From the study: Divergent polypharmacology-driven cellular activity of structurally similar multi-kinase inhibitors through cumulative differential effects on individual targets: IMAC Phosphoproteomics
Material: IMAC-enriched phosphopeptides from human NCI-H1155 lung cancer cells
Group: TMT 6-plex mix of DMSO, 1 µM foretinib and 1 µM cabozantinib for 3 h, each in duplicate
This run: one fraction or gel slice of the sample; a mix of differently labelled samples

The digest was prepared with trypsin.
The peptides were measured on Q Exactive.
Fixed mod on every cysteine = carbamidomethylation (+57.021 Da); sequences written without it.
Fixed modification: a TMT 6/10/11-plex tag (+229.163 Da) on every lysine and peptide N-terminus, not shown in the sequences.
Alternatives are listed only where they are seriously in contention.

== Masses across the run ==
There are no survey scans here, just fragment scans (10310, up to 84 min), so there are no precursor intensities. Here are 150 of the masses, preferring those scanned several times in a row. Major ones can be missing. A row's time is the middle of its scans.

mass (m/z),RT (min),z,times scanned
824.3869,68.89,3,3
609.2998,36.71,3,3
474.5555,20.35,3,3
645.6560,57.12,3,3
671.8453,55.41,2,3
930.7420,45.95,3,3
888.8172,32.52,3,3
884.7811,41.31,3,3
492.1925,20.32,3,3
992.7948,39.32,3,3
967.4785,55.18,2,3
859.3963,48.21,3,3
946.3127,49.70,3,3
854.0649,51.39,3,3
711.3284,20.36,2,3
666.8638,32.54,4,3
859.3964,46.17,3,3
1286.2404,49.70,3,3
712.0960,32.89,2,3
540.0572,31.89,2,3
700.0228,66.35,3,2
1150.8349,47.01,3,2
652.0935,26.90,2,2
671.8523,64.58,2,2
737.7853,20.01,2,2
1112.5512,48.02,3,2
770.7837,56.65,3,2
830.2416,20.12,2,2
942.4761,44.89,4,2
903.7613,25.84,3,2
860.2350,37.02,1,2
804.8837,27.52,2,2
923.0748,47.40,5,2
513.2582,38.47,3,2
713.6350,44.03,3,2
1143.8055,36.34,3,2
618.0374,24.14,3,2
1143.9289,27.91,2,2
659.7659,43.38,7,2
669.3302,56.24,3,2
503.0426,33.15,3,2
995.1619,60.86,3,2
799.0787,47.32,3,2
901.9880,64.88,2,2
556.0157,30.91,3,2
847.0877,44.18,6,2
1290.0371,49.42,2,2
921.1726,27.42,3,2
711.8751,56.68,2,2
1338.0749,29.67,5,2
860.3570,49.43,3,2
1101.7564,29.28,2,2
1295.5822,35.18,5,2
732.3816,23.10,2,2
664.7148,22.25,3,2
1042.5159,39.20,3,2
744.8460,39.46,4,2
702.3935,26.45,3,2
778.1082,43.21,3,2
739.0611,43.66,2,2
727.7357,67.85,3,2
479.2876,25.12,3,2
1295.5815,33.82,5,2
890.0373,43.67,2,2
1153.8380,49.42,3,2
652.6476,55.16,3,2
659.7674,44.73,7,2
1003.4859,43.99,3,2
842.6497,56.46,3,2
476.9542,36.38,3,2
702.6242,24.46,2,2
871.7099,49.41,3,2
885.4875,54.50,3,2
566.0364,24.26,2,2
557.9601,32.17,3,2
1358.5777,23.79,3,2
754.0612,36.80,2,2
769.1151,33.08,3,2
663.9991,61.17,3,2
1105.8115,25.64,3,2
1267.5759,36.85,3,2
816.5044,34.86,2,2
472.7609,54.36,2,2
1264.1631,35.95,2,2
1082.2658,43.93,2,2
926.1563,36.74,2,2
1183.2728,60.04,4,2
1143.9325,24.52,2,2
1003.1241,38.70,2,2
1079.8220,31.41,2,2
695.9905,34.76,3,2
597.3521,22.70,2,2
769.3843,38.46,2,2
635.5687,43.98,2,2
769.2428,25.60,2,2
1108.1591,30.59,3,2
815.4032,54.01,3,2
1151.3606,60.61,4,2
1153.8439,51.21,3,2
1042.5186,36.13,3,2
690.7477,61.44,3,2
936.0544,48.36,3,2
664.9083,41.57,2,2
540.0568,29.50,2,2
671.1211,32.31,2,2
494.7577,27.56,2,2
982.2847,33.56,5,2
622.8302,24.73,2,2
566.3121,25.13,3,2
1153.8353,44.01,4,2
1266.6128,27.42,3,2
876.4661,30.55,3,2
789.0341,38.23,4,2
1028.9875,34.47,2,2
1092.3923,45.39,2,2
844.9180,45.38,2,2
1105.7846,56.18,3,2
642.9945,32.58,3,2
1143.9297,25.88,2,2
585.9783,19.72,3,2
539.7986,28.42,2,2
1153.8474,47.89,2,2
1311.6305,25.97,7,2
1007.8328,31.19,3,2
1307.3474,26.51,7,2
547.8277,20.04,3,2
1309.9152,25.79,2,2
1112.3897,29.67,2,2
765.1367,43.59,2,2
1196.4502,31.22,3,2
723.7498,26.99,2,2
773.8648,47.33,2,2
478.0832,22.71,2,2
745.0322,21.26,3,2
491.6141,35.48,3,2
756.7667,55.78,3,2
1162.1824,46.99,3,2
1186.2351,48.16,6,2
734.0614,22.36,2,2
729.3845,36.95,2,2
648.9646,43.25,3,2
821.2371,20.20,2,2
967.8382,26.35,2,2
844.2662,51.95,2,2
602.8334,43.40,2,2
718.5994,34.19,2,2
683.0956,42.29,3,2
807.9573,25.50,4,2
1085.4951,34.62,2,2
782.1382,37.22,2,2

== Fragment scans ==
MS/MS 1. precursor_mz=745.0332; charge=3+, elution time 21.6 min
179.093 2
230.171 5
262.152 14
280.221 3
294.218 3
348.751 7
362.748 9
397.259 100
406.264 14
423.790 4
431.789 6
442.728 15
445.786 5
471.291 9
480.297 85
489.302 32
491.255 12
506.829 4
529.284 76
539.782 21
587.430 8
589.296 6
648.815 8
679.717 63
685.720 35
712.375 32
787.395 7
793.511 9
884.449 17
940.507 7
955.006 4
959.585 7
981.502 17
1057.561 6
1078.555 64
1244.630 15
Peptide matches:
  KHS[+79.9663]PS[+79.9663]PPPPTPTESR (99%)
Fragment ions: 230.171 = intact tag, 262.152 = y2+, 294.218 = b1++, 362.748 = b2++, 397.259 = b3-H3PO4++, 442.728 = y8++, 445.786 = b4-H3PO4++, 491.255 = y9++, 529.284 = b5-H3PO4++, 539.782 = y10++, 587.430 = b1+, 589.296 = y5+, 712.375 = precursor-H3PO4+++, 787.395 = y7+, 793.511 = b3-H3PO4+, 884.449 = y8+, 981.502 = y9+, 1057.561 = b5-H3PO4+, 1078.555 = y10+, 1244.630 = y12-H3PO4+

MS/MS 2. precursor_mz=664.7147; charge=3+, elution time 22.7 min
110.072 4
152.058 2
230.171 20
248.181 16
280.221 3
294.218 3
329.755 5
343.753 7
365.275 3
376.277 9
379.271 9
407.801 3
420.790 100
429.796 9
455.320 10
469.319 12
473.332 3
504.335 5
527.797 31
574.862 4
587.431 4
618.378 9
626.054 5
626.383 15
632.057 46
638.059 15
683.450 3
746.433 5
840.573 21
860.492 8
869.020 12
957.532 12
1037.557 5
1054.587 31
Peptide matches:
  KVAT[+79.9663]PPNQNQK (99%)
Fragment ions: 230.171 = intact tag, 294.218 = b1++, 343.753 = b2++, 376.277 = y1+, 379.271 = b3++, 420.790 = b4-H3PO4++, 469.319 = b5-H3PO4++, 504.335 = y2+, 527.797 = y7++, 574.862 = b7-H3PO4++, 587.431 = b1+, 618.378 = y3+, 632.057 = precursor-H3PO4+++, 746.433 = y4+, 840.573 = b4-H3PO4+, 957.532 = y6+, 1037.557 = y7-NH3+, 1054.587 = y7+

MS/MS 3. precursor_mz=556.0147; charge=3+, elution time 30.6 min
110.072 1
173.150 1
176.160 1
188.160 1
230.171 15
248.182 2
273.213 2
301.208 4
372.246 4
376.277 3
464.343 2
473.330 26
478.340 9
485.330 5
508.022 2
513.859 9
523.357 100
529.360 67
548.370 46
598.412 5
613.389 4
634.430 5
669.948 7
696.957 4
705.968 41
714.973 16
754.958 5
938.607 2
Peptide matches:
  AALLKAS[+79.9663]PK (99%)
Fragment ions: 230.171 = intact tag, 273.213 = a1+, 301.208 = b1+, 372.246 = b2+, 376.277 = y1+, 473.330 = y2+, 478.340 = b5++, 485.330 = b3+, 513.859 = b6++, 523.357 = precursor-H3PO4+++, 548.370 = b7-H3PO4++, 598.412 = b4+, 613.389 = y4-H3PO4+, 634.430 = y8-H3PO4++

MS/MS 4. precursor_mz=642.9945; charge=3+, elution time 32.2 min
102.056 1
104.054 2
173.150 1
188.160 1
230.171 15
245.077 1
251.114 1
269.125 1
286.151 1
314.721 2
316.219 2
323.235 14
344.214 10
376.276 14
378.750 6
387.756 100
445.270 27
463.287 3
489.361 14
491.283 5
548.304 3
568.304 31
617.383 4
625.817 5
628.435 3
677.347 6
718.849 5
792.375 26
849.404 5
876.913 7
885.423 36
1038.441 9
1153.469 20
Peptide matches:
  NFGEDMDDERLK (99%)
Fragment ions: 102.056 = imm. E, 104.054 = imm. M, 230.171 = intact tag, 245.077 = internal-ED, 286.151 = internal-ER, 314.721 = y3-NH3++, 316.219 = a1+, 323.235 = y3++, 344.214 = b1+, 376.276 = y1+, 378.750 = y4-H2O++, 387.756 = y4++, 445.270 = y5++, 463.287 = a2+, 489.361 = y2+, 491.283 = b2+, 548.304 = b3+, 568.304 = y7++, 625.817 = y8++, 628.435 = y3-NH3+, 677.347 = b4+, 718.849 = y10++, 792.375 = b5+, 1038.441 = b7+, 1153.469 = b8+

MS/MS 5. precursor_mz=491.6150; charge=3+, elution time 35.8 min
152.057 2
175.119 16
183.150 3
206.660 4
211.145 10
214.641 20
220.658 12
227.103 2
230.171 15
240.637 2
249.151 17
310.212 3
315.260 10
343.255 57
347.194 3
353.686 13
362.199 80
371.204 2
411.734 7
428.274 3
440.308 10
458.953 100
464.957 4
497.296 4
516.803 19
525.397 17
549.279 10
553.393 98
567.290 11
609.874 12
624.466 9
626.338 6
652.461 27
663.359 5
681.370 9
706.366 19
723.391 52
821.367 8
Peptide matches:
  LPLVPES[+79.9663]PRR (99%)
Fragment ions: 175.119 = y1+, 183.150 = internal-PL-CO, 211.145 = internal-PL, 214.641 = y3++, 227.103 = internal-PE, 230.171 = intact tag, 249.151 = y4-H3PO4++, 310.212 = internal-PLV, 315.260 = a1+, 343.255 = b1+, 362.199 = y6-H3PO4++, 411.734 = y7-H3PO4++, 428.274 = y3+, 440.308 = b2+, 458.953 = precursor-H3PO4+++, 497.296 = y4-H3PO4+, 516.803 = y9-H3PO4++, 525.397 = a3+, 553.393 = b3+, 624.466 = a4+, 626.338 = y5-H3PO4+, 652.461 = b4+, 723.391 = y6-H3PO4+, 821.367 = y6+

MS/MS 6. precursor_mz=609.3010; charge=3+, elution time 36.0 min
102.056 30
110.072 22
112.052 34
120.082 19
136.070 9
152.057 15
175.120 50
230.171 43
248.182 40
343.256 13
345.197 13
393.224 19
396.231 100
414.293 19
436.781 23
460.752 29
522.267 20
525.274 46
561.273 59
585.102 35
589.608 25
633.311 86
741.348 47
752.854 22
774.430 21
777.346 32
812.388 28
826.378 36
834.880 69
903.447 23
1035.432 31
Peptide matches:
  DTDSEEEIREAFR (99%)
Fragment ions: 102.056 = imm. E, 120.082 = imm. F, 175.120 = y1+, 230.171 = intact tag, 345.197 = b1+, 393.224 = y3+, 396.231 = y6++, 460.752 = y7++, 522.267 = y4+, 525.274 = y8++, 561.273 = b3+, 633.311 = y10++, 741.348 = y12++, 752.854 = b11++, 774.430 = y6-NH3+, 777.346 = b5+, 1035.432 = b7+

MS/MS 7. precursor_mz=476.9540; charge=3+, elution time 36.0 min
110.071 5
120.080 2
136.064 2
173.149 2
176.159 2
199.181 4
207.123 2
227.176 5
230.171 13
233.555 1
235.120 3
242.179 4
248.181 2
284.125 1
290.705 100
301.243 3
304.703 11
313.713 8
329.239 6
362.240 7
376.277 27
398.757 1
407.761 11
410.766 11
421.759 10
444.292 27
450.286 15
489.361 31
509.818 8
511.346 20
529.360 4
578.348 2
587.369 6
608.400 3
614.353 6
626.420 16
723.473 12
Peptide matches:
  VLS[+79.9663]PPHIK (99%)
Fragment ions: 110.071 = imm. H, 207.123 = internal-PH-CO, 230.171 = intact tag, 235.120 = internal-PH, 301.243 = a1+, 313.713 = y3++, 329.239 = b1+, 362.240 = y4++, 376.277 = y1+, 410.766 = y5++, 421.759 = b6-H3PO4++, 444.292 = precursor-H3PO4+++, 489.361 = y2+, 511.346 = b3-H3PO4+, 608.400 = b4-H3PO4+, 626.420 = y3+, 723.473 = y4+

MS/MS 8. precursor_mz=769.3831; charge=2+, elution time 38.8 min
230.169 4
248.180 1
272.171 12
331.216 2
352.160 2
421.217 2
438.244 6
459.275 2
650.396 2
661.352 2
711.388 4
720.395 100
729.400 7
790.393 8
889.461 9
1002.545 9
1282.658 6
Peptide matches:
  TQMAEVLPS[+79.9663]PR (99%)
Fragment ions: 230.169 = intact tag, 272.171 = y2+, 331.216 = b1+, 438.244 = y4-H3PO4+, 459.275 = b2+, 650.396 = y6-H3PO4+, 661.352 = b4+, 720.395 = precursor-H3PO4++, 790.393 = b5+, 889.461 = b6+, 1002.545 = b7+

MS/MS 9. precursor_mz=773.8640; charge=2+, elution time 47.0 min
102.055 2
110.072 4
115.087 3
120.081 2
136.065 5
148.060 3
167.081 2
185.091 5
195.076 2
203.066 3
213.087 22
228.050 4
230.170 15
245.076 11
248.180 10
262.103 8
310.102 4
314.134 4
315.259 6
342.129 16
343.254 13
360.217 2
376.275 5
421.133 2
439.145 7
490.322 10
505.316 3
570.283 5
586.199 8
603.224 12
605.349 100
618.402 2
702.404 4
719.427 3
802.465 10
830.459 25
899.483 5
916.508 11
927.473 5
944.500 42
Peptide matches:
  IFDPQNPDENE (99%)
Fragment ions: 102.055 = imm. E, 120.081 = imm. F, 148.060 = y1+, 185.091 = internal-DP-CO, 213.087 = internal-DP, 230.170 = intact tag, 245.076 = y2-NH3+, 262.103 = y2+, 315.259 = a1+, 342.129 = internal-PDE, 343.254 = b1+, 490.322 = b2+, 586.199 = y5-NH3+, 603.224 = y5+, 605.349 = b3+, 702.404 = b4+, 802.465 = a5+, 830.459 = b5+, 916.508 = a6+, 927.473 = b6-NH3+, 944.500 = b6+

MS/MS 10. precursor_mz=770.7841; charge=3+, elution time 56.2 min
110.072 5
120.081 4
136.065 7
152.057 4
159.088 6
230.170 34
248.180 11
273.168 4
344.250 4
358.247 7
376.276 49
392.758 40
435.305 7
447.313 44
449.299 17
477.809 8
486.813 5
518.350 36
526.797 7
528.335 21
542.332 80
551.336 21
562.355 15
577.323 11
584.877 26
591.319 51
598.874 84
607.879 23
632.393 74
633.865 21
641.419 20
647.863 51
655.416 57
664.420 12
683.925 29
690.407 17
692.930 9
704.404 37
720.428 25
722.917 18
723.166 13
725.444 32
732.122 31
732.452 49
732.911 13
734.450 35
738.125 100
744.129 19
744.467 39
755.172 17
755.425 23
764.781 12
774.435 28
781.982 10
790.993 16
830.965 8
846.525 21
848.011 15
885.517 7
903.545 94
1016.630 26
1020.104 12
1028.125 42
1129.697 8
Peptide matches:
  KQS[+79.9663]LGELIGTLNAAK (99%)
Fragment ions: 230.170 = intact tag, 358.247 = b2++, 376.276 = y1+, 392.758 = b3-H3PO4++, 447.313 = y2+, 449.299 = b4-H3PO4++, 477.809 = b5-H3PO4++, 518.350 = y3+, 526.797 = b5++, 542.332 = b6-H3PO4++, 591.319 = b6++, 598.874 = b7-H3PO4++, 632.393 = y4+, 647.863 = b7++, 655.416 = b8-H3PO4++, 683.925 = b9-H3PO4++, 704.404 = b8++, 732.911 = b9++, 734.450 = b10-H3PO4++, 738.125 = precursor-H3PO4+++, 764.781 = precursor-H2O+++, 774.435 = b10-H2O++, 790.993 = b11-H3PO4++, 846.525 = y6+, 848.011 = b12-H3PO4++, 903.545 = y7+, 1016.630 = y8+

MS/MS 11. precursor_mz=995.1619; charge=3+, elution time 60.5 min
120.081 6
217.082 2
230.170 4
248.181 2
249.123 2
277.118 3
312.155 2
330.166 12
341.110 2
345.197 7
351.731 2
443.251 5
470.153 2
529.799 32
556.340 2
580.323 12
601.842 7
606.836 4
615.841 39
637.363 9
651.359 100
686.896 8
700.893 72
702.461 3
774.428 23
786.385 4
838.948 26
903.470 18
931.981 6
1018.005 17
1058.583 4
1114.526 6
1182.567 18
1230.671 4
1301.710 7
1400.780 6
Peptide matches:
  DKPSGDTAAVFEEGGDVDDLLDM[+15.9949]I (99%)
Fragment ions: 120.081 = imm. F, 217.082 = internal-DT, 230.170 = intact tag, 249.123 = internal-FE-CO, 277.118 = internal-FE, 330.166 = y3-CH4SO+, 345.197 = b1+, 351.731 = b2++, 443.251 = y4-CH4SO+, 529.799 = b6++, 580.323 = b7++, 606.836 = b8-H2O++, 615.841 = b8++, 651.359 = b9++, 700.893 = b10++, 702.461 = b2+, 774.428 = b11++, 786.385 = y7-CH4SO+, 838.948 = b12++, 903.470 = b13++, 931.981 = b14++, 1018.005 = b16++, 1058.583 = b6+, 1114.526 = y11-CH4SO+, 1182.567 = b19++, 1230.671 = b8+, 1301.710 = b9+, 1400.780 = b10+

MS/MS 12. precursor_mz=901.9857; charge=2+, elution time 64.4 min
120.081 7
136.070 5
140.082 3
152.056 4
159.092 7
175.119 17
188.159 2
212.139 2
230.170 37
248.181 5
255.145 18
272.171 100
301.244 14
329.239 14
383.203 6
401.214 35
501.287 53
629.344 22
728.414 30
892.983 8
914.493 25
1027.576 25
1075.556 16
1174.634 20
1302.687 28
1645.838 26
Peptide matches:
  VGDQVWLFIDEPR (99%)
Fragment ions: 120.081 = imm. F, 159.092 = imm. W, 175.119 = y1+, 230.170 = intact tag, 255.145 = y2-NH3+, 272.171 = y2+, 301.244 = a1+, 329.239 = b1+, 383.203 = y3-H2O+, 401.214 = y3+, 501.287 = b3+, 629.344 = b4+, 728.414 = b5+, 892.983 = precursor-H2O++, 914.493 = b6+, 1027.576 = b7+, 1075.556 = y8+, 1302.687 = y10+

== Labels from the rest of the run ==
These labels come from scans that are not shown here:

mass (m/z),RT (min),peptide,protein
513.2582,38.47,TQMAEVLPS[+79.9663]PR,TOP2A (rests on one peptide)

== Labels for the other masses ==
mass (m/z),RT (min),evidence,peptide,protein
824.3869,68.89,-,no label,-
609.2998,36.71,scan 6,DTDSEEEIREAFR,CALM1
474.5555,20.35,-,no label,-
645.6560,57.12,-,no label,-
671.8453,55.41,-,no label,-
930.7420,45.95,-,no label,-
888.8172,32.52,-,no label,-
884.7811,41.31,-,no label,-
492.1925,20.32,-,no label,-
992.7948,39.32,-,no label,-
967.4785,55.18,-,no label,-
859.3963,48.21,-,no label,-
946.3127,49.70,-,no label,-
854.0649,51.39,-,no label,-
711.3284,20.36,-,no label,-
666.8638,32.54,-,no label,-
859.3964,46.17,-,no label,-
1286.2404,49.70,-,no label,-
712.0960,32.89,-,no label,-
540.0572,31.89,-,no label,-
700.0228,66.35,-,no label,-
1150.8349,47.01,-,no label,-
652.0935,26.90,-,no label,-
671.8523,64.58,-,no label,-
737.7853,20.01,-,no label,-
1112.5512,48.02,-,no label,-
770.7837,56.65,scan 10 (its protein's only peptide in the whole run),KQS[+79.9663]LGELIGTLNAAK,TPI1 (rests on one peptide)
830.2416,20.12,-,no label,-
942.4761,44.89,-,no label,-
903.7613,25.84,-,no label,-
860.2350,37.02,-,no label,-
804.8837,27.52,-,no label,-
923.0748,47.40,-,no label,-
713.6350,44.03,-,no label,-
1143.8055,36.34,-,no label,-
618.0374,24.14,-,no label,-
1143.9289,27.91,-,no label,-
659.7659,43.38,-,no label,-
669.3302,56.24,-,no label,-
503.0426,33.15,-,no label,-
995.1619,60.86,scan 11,DKPSGDTAAVFEEGGDVDDLLDM[+15.9949]I,XRCC5
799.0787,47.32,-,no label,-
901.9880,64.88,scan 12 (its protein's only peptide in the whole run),VGDQVWLFIDEPR,AARS1 (rests on one peptide)
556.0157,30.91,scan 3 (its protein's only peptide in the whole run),AALLKAS[+79.9663]PK,RPL14 (rests on one peptide)
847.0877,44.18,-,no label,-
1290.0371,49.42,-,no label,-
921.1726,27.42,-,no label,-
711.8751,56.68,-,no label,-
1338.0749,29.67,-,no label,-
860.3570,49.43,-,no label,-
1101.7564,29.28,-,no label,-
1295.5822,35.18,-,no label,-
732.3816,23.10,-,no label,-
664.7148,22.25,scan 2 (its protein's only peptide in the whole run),KVAT[+79.9663]PPNQNQK,TMEM214 (rests on one peptide)
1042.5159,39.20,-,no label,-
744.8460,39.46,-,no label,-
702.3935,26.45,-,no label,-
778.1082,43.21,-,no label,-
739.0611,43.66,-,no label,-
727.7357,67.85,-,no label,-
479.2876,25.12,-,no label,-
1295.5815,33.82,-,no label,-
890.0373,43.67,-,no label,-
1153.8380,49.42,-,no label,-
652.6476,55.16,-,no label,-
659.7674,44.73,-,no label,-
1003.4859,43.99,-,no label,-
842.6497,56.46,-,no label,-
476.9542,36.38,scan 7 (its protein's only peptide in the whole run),VLS[+79.9663]PPHIK,UBAP1 (rests on one peptide)
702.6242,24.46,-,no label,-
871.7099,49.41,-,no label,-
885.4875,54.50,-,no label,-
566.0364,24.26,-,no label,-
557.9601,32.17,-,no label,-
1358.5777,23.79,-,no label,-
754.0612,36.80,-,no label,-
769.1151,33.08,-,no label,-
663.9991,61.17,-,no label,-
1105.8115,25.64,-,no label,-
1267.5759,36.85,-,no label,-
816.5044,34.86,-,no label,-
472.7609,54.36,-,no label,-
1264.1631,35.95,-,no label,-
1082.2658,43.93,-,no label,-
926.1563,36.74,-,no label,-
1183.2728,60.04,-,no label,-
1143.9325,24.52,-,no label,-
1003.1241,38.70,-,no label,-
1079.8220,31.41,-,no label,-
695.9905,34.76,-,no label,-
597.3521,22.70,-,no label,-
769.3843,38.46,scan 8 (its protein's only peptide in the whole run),TQMAEVLPS[+79.9663]PR,TOP2A (rests on one peptide)
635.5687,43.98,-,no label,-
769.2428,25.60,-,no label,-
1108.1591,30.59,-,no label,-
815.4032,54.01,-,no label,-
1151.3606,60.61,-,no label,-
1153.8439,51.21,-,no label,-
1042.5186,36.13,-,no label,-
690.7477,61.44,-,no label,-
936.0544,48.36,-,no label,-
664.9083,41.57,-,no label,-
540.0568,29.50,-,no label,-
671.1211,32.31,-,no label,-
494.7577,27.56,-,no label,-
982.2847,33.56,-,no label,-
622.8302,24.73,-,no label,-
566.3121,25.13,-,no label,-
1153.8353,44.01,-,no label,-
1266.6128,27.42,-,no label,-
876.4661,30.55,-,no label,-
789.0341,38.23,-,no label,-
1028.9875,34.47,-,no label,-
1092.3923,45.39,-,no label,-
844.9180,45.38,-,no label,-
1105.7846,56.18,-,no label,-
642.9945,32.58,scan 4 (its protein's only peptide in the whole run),NFGEDMDDERLK,PABPC1 (or a close relative) (rests on one peptide)
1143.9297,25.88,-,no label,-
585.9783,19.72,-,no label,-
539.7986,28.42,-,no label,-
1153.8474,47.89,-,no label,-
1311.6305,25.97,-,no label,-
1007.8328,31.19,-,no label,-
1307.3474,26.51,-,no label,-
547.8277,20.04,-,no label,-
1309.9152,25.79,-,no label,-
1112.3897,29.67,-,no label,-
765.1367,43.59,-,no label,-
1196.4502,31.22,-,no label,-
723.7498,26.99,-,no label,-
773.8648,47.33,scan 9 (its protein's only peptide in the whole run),IFDPQNPDENE,CRKL (rests on one peptide)
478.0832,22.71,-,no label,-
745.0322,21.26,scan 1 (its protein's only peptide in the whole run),KHS[+79.9663]PS[+79.9663]PPPPTPTESR,SMARCC1 (rests on one peptide)
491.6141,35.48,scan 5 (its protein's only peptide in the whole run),LPLVPES[+79.9663]PRR,ZC3HC1 (rests on one peptide)
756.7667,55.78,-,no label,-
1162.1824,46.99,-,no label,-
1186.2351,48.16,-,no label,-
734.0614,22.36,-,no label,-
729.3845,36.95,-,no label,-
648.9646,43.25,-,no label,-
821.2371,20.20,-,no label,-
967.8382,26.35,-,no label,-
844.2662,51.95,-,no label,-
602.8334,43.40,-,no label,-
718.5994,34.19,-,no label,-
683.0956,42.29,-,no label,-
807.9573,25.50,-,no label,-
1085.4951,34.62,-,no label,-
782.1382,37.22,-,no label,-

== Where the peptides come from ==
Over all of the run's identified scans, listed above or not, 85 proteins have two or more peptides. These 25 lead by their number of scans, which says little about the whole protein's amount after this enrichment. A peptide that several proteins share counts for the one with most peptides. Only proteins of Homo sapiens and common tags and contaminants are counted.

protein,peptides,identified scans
"Eukaryotic translation initiation factor 4 gamma 1 (EIF4G1, Q04637)",6,7
"Histone H4 (H4C1, P62805)",5,7
"Calmodulin-1 (CALM1, P0DP23)",4,7
"Stathmin (STMN1, P16949)",3,7
"Heat shock cognate 71 kDa protein (HSPA8, P11142)",4,6
"Tubulin alpha-1A chain (TUBA1A, Q71U36) (or a close relative)",5,5
"Moesin (MSN, P26038)",4,5
"Eukaryotic translation initiation factor 3 subunit A (EIF3A, Q14152)",3,5
"Histone H2B type 1-D (H2BC5, P58876) (or a close relative)",3,5
"X-ray repair cross-complementing protein 5 (XRCC5, P13010)",3,5
"Heat shock 70 kDa protein 1A (HSPA1A, P0DMV8)",4,4
"Cofilin-1 (CFL1, P23528)",3,4
"Serine/arginine repetitive matrix protein 1 (SRRM1, Q8IYB3)",3,4
"Pericentriolar material 1 protein (PCM1, Q15154)",3,4
"Endoplasmic reticulum chaperone BiP (HSPA5, P11021)",3,4
"Glyceraldehyde-3-phosphate dehydrogenase (GAPDH, P04406)",2,4
"TP53-binding protein 1 (TP53BP1, Q12888)",2,4
"Heterogeneous nuclear ribonucleoprotein L (HNRNPL, P14866)",2,4
"Protein disulfide-isomerase A4 (PDIA4, P13667)",2,4
"Serine/threonine-protein kinase PAK 4 (PAK4, O96013)",2,4
"Serine/arginine repetitive matrix protein 2 (SRRM2, Q9UQ35)",3,3
"Elongation factor 1-alpha 1 (EEF1A1, P68104) (or a close relative)",3,3
"Spectrin beta chain, non-erythrocytic 1 (SPTBN1, Q01082)",3,3
"Endoplasmin (HSP90B1, P14625)",3,3
"Microtubule-associated protein 1B (MAP1B, P46821)",3,3